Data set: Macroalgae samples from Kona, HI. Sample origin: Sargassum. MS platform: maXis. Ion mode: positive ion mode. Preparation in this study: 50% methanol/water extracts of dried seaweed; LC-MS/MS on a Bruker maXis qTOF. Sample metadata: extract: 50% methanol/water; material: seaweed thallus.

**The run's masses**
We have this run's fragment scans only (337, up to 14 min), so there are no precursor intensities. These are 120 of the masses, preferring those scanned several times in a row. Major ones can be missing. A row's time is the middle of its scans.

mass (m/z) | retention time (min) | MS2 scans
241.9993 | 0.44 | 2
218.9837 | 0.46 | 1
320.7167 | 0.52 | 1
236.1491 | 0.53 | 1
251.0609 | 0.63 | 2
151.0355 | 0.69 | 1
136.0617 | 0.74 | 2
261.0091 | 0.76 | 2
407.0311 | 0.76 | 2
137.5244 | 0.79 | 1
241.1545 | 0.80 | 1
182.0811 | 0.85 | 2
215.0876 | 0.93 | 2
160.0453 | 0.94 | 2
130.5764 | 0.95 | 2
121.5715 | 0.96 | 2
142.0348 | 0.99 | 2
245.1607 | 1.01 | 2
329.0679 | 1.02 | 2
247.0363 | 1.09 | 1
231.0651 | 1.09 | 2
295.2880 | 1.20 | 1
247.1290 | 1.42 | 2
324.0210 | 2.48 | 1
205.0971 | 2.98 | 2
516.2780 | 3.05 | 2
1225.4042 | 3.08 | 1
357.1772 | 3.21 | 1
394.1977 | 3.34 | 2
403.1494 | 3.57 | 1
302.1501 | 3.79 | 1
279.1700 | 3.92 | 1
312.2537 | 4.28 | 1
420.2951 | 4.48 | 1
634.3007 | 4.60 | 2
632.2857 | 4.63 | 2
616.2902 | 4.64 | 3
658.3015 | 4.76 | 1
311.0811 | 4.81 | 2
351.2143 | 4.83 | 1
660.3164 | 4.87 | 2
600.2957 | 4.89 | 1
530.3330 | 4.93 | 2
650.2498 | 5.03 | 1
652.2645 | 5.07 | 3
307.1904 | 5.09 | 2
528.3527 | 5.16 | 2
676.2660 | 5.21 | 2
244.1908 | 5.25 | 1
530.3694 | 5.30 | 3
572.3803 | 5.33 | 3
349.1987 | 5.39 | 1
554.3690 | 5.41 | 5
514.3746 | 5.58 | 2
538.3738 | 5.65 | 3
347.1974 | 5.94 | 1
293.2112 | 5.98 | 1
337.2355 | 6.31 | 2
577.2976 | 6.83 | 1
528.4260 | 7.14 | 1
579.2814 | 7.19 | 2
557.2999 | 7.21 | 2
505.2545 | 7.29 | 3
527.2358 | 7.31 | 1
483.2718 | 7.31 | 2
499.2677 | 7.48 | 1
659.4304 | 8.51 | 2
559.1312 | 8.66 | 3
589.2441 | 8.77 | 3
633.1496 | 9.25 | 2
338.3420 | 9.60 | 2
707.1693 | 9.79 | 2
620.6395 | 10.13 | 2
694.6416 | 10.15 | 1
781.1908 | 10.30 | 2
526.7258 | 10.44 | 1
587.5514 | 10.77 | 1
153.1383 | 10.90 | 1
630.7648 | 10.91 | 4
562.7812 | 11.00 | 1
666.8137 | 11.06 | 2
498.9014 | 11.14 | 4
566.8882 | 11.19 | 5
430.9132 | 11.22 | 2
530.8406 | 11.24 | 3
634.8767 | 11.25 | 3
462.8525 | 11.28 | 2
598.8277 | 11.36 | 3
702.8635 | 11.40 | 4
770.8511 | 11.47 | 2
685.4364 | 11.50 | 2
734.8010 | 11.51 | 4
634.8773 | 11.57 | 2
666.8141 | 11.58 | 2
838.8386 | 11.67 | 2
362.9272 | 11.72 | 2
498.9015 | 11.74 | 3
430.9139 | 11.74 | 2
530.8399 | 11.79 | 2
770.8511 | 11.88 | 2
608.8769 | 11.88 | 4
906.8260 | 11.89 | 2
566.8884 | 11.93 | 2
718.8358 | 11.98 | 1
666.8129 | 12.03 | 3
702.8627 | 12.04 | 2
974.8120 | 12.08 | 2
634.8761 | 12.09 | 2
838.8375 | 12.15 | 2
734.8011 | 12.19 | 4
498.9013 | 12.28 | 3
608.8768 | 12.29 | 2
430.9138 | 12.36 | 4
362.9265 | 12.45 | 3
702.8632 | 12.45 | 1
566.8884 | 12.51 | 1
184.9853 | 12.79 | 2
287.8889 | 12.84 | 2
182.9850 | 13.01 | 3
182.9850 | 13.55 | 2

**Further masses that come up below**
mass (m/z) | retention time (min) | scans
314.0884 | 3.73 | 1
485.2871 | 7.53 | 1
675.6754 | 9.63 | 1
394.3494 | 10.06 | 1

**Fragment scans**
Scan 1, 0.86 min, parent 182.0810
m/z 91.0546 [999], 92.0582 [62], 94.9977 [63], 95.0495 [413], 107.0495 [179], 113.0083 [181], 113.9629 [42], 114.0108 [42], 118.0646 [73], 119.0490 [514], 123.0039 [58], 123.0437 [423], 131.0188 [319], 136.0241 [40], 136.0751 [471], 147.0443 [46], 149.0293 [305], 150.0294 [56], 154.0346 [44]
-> Level 3: C9H11NO3 | [M+H]+ | Tyrosine or isomer | NC(Cc1ccc(O)cc1)C(=O)O. (Carboxylic acids and derivatives).
Peak formulas, by exact mass:
m/z 91.0546 C7H7+ (loss of C2H5NO3)
m/z 95.0495 C6H7O+ (loss of C3H5NO2)
m/z 107.0495 C7H7O+ (loss of C2H5NO2)
m/z 118.0646 C8H8N+ (loss of CH2O2 + H2O)
m/z 119.0490 C8H7O+ (loss of CH5NO2)
m/z 123.0437 C7H7O2+ (loss of C2H5NO)
m/z 136.0751 C8H10NO+ (loss of CH2O2)
m/z 147.0443 C9H7O2+ (loss of H2O + NH3)

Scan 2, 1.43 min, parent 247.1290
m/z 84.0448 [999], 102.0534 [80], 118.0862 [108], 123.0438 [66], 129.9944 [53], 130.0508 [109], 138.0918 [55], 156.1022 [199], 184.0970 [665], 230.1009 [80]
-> [M+H]+ of C10H18N2O5; best candidate, uncertain: gamma-glutamylvaline, CC(C)C(NC(=O)CCC(N)C(=O)O)C(=O)O. Class: Carboxylic acids and derivatives.
Chance of each structure for C10H18N2O5 [M+H]+:
gamma-glutamylvaline, CC(C)C(NC(=O)CCC(N)C(=O)O)C(=O)O, p=0.55
2-amino-5-[[(1S)-1-carboxybutyl]amino]-5-oxopentanoic acid, CCCC(NC(=O)CCC(N)C(=O)O)C(=O)O, p=0.04
H-glu-val-oh, CC(C)C(NC(=O)C(N)CCC(=O)O)C(=O)O, p=0.03
other, p=0.38
Peak formulas, by exact mass:
m/z 84.0448 C4H6NO+
m/z 118.0862 C5H12NO2+
m/z 123.0438 C7H7O2+
m/z 130.0508 C5H8NO3+
m/z 138.0918 C8H12NO+
m/z 156.1022 C8H14NO2+ (loss of C2H5NO3)
m/z 184.0970 C9H14NO3+ (loss of CH5NO2)

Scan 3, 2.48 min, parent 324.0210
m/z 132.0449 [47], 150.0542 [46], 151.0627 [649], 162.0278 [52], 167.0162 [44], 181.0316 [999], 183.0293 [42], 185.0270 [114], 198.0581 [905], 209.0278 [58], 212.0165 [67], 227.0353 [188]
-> Ion C10H14NO7S2+, likely [M+H]+ of C10H13NO7S2; structure open.
Peak formulas, by exact mass:
m/z 132.0449 C8H6NO+
m/z 150.0542 C8H8NO2+
m/z 151.0627 C8H9NO2+•
m/z 167.0162 C8H7O2S+
m/z 181.0316 C9H9O2S+
m/z 185.0270 C8H9O3S+
m/z 198.0581 C9H12NO2S+

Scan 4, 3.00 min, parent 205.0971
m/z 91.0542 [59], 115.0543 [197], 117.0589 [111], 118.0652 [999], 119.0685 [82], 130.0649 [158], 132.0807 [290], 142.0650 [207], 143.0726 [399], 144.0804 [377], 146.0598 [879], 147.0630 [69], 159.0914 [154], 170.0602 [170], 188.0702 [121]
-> Putatively Tryptophan (C11H12N2O2, [M+H]+): NC(Cc1c[nH]c2ccccc12)C(=O)O. (Organoheterocyclic compounds > Indoles and derivatives).
Peak formulas, by exact mass:
m/z 91.0542 C7H7+
m/z 115.0543 C9H7+ (loss of C2H6N2O2)
m/z 118.0652 C8H8N+ (loss of C3H5NO2)
m/z 130.0649 C9H8N+ indolylmethyl (quinolinium)
m/z 132.0807 C9H10N+ (loss of C2H3NO2)
m/z 142.0650 C10H8N+ (loss of CH5NO2)
m/z 143.0726 C10H9N+•
m/z 144.0804 C10H10N+ (loss of CH3NO2)
m/z 146.0598 C9H8NO+ (loss of C2H5NO)
m/z 159.0914 C10H11N2+ tryptophan immonium
m/z 170.0602 C11H8NO+ (loss of H2O + NH3)
m/z 188.0702 C11H10NO2+ (loss of NH3)

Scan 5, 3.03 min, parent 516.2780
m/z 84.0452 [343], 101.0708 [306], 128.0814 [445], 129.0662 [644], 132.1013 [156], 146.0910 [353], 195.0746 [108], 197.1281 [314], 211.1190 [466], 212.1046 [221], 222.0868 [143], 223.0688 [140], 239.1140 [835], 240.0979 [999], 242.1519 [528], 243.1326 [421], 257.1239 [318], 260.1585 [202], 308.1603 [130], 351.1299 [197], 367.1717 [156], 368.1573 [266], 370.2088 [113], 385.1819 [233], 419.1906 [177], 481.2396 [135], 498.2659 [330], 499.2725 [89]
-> Ion C21H38N7O8+, likely [M+H]+ of C21H37N7O8; structure open. Class: Polypeptides.
Chance of each structure for C21H37N7O8 [M+H]+:
CC(C)CC(NC(=O)C(CCC(N)=O)NC(=O)C(CCC(N)=O)NC(=O)C(N)CCC(N)=O)C(=O)O (in silico), p=0.07
CCC(C)C(NC(=O)C(CCC(N)=O)NC(=O)C(CCC(N)=O)NC(=O)C(N)CCC(N)=O)C(=O)O (in silico), p=0.05
other, p=0.88
Peak formulas, by exact mass:
m/z 84.0452 C4H6NO+
m/z 101.0708 C4H9N2O+
m/z 128.0814 C5H10N3O+
m/z 129.0662 C5H9N2O2+
m/z 132.1013 C6H14NO2+
m/z 197.1281 C10H17N2O2+
m/z 211.1190 C9H15N4O2+
m/z 222.0868 C10H12N3O3+
m/z 239.1140 C10H15N4O3+
m/z 240.0979 C10H14N3O4+
m/z 243.1326 C9H17N5O3+•
m/z 308.1603 C15H22N3O4+
m/z 351.1299 C17H21NO7+•
m/z 367.1717 C15H23N6O5+
m/z 368.1573 C15H22N5O6+
m/z 370.2088 C16H28N5O5+
m/z 385.1819 C15H25N6O6+
m/z 481.2396 C21H33N6O7+ (loss of H2O + NH3)
m/z 498.2659 C21H36N7O7+ (loss of H2O)

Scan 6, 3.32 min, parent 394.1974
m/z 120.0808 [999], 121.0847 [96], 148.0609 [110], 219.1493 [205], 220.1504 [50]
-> Tentatively Val-Phe-Glu, CC(C)C(N)C(=O)NC(Cc1ccccc1)C(=O)NC(CCC(=O)O)C(=O)O or a related isomer (C19H27N3O6, [M+H]+). Class: Polypeptides.
Peak formulas, by exact mass:
m/z 120.0808 C8H10N+
m/z 148.0609 C5H10NO4+
m/z 219.1493 C13H19N2O+

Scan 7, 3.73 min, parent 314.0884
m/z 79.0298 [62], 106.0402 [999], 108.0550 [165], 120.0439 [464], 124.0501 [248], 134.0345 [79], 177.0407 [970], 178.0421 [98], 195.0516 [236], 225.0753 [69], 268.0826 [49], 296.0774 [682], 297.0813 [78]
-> [M+H]+ of C14H11N5O4, probably 4-[(2,4-dioxo-1H-pteridin-6-yl)methylamino]benzoic acid, O=C(O)c1ccc(NCc2cnc3[nH]c(=O)[nH]c(=O)c3n2)cc1. Class: Pteridines and derivatives.
Chance of each structure for C14H11N5O4 [M+H]+:
4-[(2,4-dioxo-1H-pteridin-6-yl)methylamino]benzoic acid, O=C(O)c1ccc(NCc2cnc3[nH]c(=O)[nH]c(=O)c3n2)cc1, p=0.75
other, p=0.25
Peak formulas, by exact mass:
m/z 79.0298 C4H3N2+
m/z 106.0402 C5H4N3+
m/z 108.0550 C5H6N3+
m/z 120.0439 C7H6NO+
m/z 124.0501 C5H6N3O+
m/z 134.0345 C6H4N3O+
m/z 177.0407 C7H5N4O2+
m/z 195.0516 C7H7N4O3+
m/z 268.0826 C13H10N5O2+ (loss of CH2O2)
m/z 296.0774 C14H10N5O3+ (loss of H2O)

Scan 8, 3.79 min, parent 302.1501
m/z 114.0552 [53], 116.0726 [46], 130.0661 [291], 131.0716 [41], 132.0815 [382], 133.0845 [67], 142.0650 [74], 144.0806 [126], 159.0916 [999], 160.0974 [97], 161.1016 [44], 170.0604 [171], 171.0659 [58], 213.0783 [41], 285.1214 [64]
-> Likely trp-pro, NC(Cc1c[nH]c2ccccc12)C(=O)N1CCCC1C(=O)O or a close isomer (C16H19N3O3, [M+H]+). Class: Carboxylic acids and derivatives.
Peak formulas, by exact mass:
m/z 114.0552 C5H8NO2+
m/z 130.0661 C9H8N+
m/z 132.0815 C9H10N+
m/z 142.0650 C10H8N+
m/z 144.0806 C10H10N+
m/z 159.0916 C10H11N2+
m/z 170.0604 C11H8NO+

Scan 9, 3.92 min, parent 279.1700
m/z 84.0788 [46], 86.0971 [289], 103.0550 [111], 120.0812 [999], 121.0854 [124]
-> Tentatively H-Phe-Leu-OH, CC(C)CC(NC(=O)C(N)Cc1ccccc1)C(=O)O or a related isomer (C15H22N2O3, [M+H]+). Class: Carboxylic acids and derivatives.
Peak formulas, by exact mass:
m/z 86.0971 C5H12N+
m/z 103.0550 C8H7+
m/z 120.0812 C8H10N+

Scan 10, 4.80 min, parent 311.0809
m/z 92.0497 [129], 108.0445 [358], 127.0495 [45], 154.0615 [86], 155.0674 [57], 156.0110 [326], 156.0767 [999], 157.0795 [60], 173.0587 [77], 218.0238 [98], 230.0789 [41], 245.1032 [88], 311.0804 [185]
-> [M+H]+ of C12H14N4O4S, probably Sulfadimethoxine, COc1cc(NS(=O)(=O)c2ccc(N)cc2)nc(OC)n1. Class: Benzene and substituted derivatives.
Chance of each structure for C12H14N4O4S [M+H]+:
Sulfadimethoxine, COc1cc(NS(=O)(=O)c2ccc(N)cc2)nc(OC)n1, p=0.79
sulphamoprine, COc1cc(OC)nc(NS(=O)(=O)c2ccc(N)cc2)n1, p=0.09
Sulfadoxine, COc1ncnc(NS(=O)(=O)c2ccc(N)cc2)c1OC, p=0.05
other, p=0.07
Peak formulas, by exact mass:
m/z 92.0497 C6H6N+
m/z 108.0445 C6H6NO+
m/z 127.0495 C5H7N2O2+
m/z 154.0615 C6H8N3O2+
m/z 156.0110 C6H6NO2S+
m/z 156.0767 C6H10N3O2+
m/z 218.0238 C6H8N3O4S+ (loss of C6H7N)
m/z 245.1032 C12H13N4O2+ (loss of H2O2S)
m/z 311.0804 precursor

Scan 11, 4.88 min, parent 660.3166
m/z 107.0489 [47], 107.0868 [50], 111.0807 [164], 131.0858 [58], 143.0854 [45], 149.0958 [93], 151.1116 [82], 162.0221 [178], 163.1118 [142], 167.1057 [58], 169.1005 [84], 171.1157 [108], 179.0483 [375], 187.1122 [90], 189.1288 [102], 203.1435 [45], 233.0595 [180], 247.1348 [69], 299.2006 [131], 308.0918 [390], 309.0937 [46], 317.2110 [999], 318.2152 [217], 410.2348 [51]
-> Ion C30H50N3O11S+, likely [M+H]+ of C30H49N3O11S; structure open. Class: Carboxylic acids and derivatives.
Peak formulas, by exact mass:
m/z 107.0489 C7H7O+
m/z 111.0807 C7H11O+
m/z 131.0858 C10H11+
m/z 143.0854 C11H11+
m/z 149.0958 C10H13O+
m/z 151.1116 C10H15O+
m/z 162.0221 C5H8NO3S+
m/z 163.1118 C11H15O+
m/z 167.1057 C10H15O2+
m/z 169.1005 C13H13+
m/z 187.1122 C13H15O+
m/z 203.1435 C14H19O+
m/z 299.2006 C20H27O2+
m/z 317.2110 C20H29O3+
m/z 410.2348 C22H36NO4S+

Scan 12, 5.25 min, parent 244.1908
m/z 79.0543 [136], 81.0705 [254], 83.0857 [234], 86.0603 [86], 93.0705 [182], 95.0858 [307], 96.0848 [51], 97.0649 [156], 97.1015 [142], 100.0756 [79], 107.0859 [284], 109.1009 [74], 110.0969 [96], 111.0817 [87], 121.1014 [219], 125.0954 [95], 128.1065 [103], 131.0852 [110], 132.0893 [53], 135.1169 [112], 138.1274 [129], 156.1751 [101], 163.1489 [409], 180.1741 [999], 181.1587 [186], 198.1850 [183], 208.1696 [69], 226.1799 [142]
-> Ion C13H26NO3+, likely [M+H]+ of C13H25NO3; structure open. Class: Fatty Acyls.
Chance of each structure for C13H25NO3 [M+H]+:
13-amino-13-oxotridecanoic acid, NC(=O)CCCCCCCCCCCC(=O)O (in silico), p=0.14
other, p=0.86
Peak formulas, by exact mass:
m/z 79.0543 C6H7+
m/z 81.0705 C6H9+
m/z 83.0857 C6H11+
m/z 86.0603 C4H8NO+
m/z 93.0705 C7H9+
m/z 95.0858 C7H11+
m/z 97.0649 C6H9O+
m/z 97.1015 C7H13+
m/z 100.0756 C5H10NO+
m/z 107.0859 C8H11+
m/z 109.1009 C8H13+
m/z 110.0969 C7H12N+
m/z 121.1014 C9H13+
m/z 125.0954 C8H13O+
m/z 128.1065 C7H14NO+
m/z 131.0852 C10H11+
m/z 135.1169 C10H15+
m/z 138.1274 C9H16N+
m/z 156.1751 C10H22N+ (loss of C3H4O3)
m/z 163.1489 C12H19+
m/z 180.1741 C12H22N+ (loss of CH2O2 + H2O)
m/z 181.1587 C12H21O+ (loss of CH5NO2)
m/z 198.1850 C12H24NO+ (loss of CH2O2)
m/z 208.1696 C13H22NO+ (loss of 2 H2O)
m/z 226.1799 C13H24NO2+ (loss of H2O)

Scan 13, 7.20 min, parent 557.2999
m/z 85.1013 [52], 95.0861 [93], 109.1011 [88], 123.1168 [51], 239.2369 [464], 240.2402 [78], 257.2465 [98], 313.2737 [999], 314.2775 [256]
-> Tentatively the lipid SQMG 16:0 (C25H48O11S, [M+H]+).
Peak formulas, by exact mass:
m/z 85.1013 C6H13+
m/z 95.0861 C7H11+
m/z 109.1011 C8H13+
m/z 123.1168 C9H15+
m/z 239.2369 C16H31O+
m/z 257.2465 C16H33O2+
m/z 313.2737 C19H37O3+

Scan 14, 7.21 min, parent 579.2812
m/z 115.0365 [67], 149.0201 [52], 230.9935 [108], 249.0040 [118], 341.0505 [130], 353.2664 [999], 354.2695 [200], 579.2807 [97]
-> Appears at about the same time as scan 13, and together they fit one molecule, C25H48O11S, as [M+H]+ there and [M+Na]+ here. Probably SQMG 16:0, C25H48O11S, as [M+Na]+.
Peak formulas, by exact mass:
m/z 115.0365 C3H8NaO3+
m/z 230.9935 C6H8NaO6S+
m/z 341.0505 C9H18NaO10S+
m/z 353.2664 C19H38NaO4+
m/z 579.2807 precursor

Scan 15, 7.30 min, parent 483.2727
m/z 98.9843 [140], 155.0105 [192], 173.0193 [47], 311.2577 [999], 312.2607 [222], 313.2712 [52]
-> Tentatively the lipid LPG 16:1 (C22H43O9P, [M+H]+).
Peak formulas, by exact mass:
m/z 98.9843 H4O4P+
m/z 155.0105 C3H8O5P+
m/z 311.2577 C19H35O3+

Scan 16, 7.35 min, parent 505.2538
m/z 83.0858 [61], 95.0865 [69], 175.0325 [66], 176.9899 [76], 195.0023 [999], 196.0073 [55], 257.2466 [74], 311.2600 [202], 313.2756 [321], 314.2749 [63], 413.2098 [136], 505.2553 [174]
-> Appears at about the same time as scan 15, and together they fit one molecule, C22H43O9P, as [M+H]+ there and [M+Na]+ here. The ion is then C22H43NaO9P+.
Peak formulas, by exact mass:
m/z 83.0858 C6H11+
m/z 195.0023 C3H9NaO6P+
m/z 257.2466 C16H33O2+
m/z 413.2098 C21H34O6P+
m/z 505.2553 precursor

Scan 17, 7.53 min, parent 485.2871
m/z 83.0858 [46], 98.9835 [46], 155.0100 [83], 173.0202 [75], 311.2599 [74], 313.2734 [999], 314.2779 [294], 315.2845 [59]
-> Lipid LPG 16:0 (C22H45O9P, [M+H]+), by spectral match. Branching and the place of the chain on the backbone are not determined. Class: lysophosphatidylglycerol.
Peak formulas, by exact mass:
m/z 155.0100 C3H8O5P+
m/z 173.0202 C3H10O6P+
m/z 313.2734 C19H37O3+

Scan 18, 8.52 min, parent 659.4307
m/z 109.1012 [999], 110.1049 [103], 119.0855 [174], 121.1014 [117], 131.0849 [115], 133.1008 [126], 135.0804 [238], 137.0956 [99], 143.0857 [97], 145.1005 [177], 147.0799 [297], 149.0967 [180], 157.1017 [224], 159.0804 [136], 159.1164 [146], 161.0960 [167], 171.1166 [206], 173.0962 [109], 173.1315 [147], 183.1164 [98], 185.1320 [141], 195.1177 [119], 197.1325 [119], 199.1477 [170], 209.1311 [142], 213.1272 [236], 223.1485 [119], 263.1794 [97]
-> [M+H]+ of Fucoxanthin (C42H58O6); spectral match. CC(=O)OC1CC(C)(C)C(=C=CC(C)=CC=CC(C)=CC=CC=C(C)C=CC=C(C)C(=O)CC23OC2(C)CC(O)CC3(C)C)C(C)(O)C1. Class: Lipids and lipid-like molecules > Prenol lipids.
Peak formulas, by exact mass:
m/z 109.1012 C8H13+
m/z 119.0855 C9H11+
m/z 121.1014 C9H13+
m/z 133.1008 C10H13+
m/z 135.0804 C9H11O+
m/z 137.0956 C9H13O+
m/z 143.0857 C11H11+
m/z 145.1005 C11H13+
m/z 147.0799 C10H11O+
m/z 149.0967 C10H13O+
m/z 157.1017 C12H13+
m/z 159.0804 C11H11O+
m/z 159.1164 C12H15+
m/z 161.0960 C11H13O+
m/z 171.1166 C13H15+
m/z 173.0962 C12H13O+
m/z 173.1315 C13H17+
m/z 183.1164 C14H15+
m/z 185.1320 C14H17+
m/z 195.1177 C15H15+
m/z 197.1325 C15H17+
m/z 199.1477 C15H19+
m/z 213.1272 C15H17O+
m/z 223.1485 C17H19+
m/z 263.1794 C20H23+

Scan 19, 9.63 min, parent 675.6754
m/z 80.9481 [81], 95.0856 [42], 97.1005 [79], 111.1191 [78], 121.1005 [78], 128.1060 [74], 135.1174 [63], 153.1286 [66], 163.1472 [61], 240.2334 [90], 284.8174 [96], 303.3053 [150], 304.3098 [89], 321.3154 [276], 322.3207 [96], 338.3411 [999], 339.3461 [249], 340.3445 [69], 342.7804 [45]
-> Tentatively the lipid FA 22:1 amide (C22H43NO, [2M+H]+). Another ion of the same compound would help confirm this.
Peak formulas, by exact mass:
m/z 95.0856 C7H11+
m/z 97.1005 C7H13+
m/z 121.1005 C9H13+
m/z 128.1060 C7H14NO+
m/z 135.1174 C10H15+
m/z 163.1472 C12H19+
m/z 303.3053 C22H39+
m/z 321.3154 C22H41O+
m/z 338.3411 C22H44NO+

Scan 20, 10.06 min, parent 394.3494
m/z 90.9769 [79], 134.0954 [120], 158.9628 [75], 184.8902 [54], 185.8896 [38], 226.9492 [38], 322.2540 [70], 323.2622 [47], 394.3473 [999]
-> [M+H]+ of C28H43N; best candidate, uncertain: DODPA, CC(C)(C)CC(C)(C)c1ccc(Nc2ccc(C(C)(C)CC(C)(C)C)cc2)cc1.

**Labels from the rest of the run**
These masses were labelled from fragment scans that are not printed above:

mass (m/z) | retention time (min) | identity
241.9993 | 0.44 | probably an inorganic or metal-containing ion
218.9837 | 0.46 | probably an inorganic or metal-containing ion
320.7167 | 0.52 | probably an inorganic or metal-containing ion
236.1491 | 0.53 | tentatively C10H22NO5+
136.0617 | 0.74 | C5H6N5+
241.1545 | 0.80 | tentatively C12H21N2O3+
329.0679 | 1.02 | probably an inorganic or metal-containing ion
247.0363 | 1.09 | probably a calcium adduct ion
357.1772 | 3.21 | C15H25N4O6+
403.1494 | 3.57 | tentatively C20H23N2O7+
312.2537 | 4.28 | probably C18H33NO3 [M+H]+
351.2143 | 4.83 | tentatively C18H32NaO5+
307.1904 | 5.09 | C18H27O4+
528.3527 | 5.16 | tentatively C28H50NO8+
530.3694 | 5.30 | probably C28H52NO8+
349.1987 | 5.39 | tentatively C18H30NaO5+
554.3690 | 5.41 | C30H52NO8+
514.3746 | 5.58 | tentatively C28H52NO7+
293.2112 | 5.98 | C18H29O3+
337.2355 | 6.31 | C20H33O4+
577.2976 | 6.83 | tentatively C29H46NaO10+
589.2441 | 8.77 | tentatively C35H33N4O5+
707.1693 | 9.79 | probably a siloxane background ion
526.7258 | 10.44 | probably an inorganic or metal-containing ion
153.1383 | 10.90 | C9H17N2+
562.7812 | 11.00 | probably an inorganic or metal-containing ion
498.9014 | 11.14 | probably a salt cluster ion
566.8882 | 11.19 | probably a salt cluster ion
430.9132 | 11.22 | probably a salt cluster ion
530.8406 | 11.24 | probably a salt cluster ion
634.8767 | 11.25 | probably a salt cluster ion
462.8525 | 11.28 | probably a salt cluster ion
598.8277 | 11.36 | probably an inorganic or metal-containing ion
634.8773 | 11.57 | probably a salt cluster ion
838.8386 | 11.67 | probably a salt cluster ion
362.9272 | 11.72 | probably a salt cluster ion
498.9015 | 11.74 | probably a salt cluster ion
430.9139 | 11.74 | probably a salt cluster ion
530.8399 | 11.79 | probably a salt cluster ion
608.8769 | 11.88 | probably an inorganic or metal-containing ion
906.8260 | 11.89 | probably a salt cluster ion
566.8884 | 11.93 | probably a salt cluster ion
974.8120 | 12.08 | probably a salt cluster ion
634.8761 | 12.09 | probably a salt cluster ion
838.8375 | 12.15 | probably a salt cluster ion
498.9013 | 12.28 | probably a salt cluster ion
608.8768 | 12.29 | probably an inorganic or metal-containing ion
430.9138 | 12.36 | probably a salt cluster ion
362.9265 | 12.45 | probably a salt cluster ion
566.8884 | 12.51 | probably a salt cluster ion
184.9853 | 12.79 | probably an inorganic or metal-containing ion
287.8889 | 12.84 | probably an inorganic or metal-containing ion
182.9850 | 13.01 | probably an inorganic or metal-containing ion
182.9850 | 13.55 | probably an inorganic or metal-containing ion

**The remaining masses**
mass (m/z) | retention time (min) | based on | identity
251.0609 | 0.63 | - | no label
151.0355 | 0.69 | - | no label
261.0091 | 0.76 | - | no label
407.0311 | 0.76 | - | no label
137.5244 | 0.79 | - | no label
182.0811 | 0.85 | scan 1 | tentatively Tyrosine or an isomer, C9H11NO3 [M+H]+
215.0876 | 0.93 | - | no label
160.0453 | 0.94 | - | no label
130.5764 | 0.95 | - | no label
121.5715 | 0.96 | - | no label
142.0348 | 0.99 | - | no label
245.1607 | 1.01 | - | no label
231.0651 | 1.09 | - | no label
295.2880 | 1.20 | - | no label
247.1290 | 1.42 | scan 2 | tentatively gamma-glutamylvaline, C10H18N2O5 [M+H]+
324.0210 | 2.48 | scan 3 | probably C10H13NO7S2 [M+H]+
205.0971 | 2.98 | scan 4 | putatively Tryptophan, C11H12N2O2 [M+H]+
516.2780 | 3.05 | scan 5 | probably C21H37N7O8 [M+H]+
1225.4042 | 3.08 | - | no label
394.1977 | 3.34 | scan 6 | tentatively Val-Phe-Glu or an isomer, C19H27N3O6 [M+H]+
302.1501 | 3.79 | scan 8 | likely trp-pro or an isomer, C16H19N3O3 [M+H]+
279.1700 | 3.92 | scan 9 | tentatively H-Phe-Leu-OH or an isomer, C15H22N2O3 [M+H]+
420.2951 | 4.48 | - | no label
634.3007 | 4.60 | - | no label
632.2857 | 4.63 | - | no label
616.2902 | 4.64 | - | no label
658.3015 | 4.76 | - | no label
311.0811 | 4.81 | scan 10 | likely Sulfadimethoxine, C12H14N4O4S [M+H]+, often an added standard
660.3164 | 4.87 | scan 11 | probably C30H49N3O11S [M+H]+
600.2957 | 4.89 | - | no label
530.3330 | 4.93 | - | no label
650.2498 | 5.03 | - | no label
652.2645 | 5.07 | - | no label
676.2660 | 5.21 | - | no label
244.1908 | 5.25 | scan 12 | probably C13H25NO3 [M+H]+
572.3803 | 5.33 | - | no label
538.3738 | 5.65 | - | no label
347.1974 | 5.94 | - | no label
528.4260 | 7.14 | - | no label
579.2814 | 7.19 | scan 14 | likely SQMG 16:0, C25H48O11S [M+Na]+
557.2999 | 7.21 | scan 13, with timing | probably [M+H]+ of the molecule that gives 579.2814 (likely SQMG 16:0)
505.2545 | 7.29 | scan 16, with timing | probably [M+Na]+ of the molecule that gives 483.2718 (tentatively LPG 16:1)
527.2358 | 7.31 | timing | probably [M+2Na-H]+ of the molecule that gives 483.2718 (tentatively LPG 16:1)
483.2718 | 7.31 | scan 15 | tentatively LPG 16:1, C22H43O9P [M+H]+
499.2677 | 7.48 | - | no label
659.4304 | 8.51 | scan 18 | putatively Fucoxanthin, C42H58O6 [M+H]+
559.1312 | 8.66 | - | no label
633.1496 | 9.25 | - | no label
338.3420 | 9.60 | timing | probably [M+H]+ of the molecule that gives 675.6754 (tentatively FA 22:1 amide), usually a lab contaminant
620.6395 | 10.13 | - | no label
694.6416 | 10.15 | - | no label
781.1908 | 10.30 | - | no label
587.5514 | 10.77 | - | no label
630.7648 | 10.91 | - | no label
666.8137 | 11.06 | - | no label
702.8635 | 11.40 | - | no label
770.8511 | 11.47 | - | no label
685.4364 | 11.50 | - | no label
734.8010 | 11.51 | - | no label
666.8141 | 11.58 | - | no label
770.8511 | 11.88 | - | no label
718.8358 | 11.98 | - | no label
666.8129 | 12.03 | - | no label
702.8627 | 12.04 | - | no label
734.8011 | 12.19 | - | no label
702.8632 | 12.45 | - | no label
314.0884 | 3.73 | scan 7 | likely 4-[(2,4-dioxo-1H-pteridin-6-yl)methylamino]benzoic acid, C14H11N5O4 [M+H]+
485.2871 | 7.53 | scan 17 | putatively LPG 16:0, C22H45O9P [M+H]+
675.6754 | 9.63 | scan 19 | tentatively FA 22:1 amide, C22H43NO [2M+H]+, usually a lab contaminant
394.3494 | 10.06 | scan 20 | tentatively DODPA, C28H43N [M+H]+, usually a lab contaminant

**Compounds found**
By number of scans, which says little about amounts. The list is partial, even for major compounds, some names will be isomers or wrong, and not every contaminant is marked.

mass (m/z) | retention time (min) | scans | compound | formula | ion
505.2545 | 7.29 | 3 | tentatively LPG 16:1 | C22H43O9P | probably [M+Na]+
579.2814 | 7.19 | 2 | likely SQMG 16:0 | C25H48O11S | [M+Na]+
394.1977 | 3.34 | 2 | tentatively Val-Phe-Glu or an isomer | C19H27N3O6 | [M+H]+
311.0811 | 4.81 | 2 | likely Sulfadimethoxine, often an added standard | C12H14N4O4S | [M+H]+
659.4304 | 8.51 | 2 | putatively Fucoxanthin | C42H58O6 | [M+H]+
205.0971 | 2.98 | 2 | putatively Tryptophan | C11H12N2O2 | [M+H]+
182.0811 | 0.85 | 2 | tentatively Tyrosine or an isomer | C9H11NO3 | [M+H]+
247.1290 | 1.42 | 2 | tentatively gamma-glutamylvaline | C10H18N2O5 | [M+H]+
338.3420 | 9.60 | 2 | tentatively FA 22:1 amide, usually a lab contaminant | C22H43NO | probably [M+H]+
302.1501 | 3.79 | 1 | likely trp-pro or an isomer | C16H19N3O3 | [M+H]+
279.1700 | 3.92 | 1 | tentatively H-Phe-Leu-OH or an isomer | C15H22N2O3 | [M+H]+
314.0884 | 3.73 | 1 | likely 4-[(2,4-dioxo-1H-pteridin-6-yl)methylamino]benzoic acid | C14H11N5O4 | [M+H]+
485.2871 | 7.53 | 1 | putatively LPG 16:0 | C22H45O9P | [M+H]+
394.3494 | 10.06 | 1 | tentatively DODPA, usually a lab contaminant | C28H43N | [M+H]+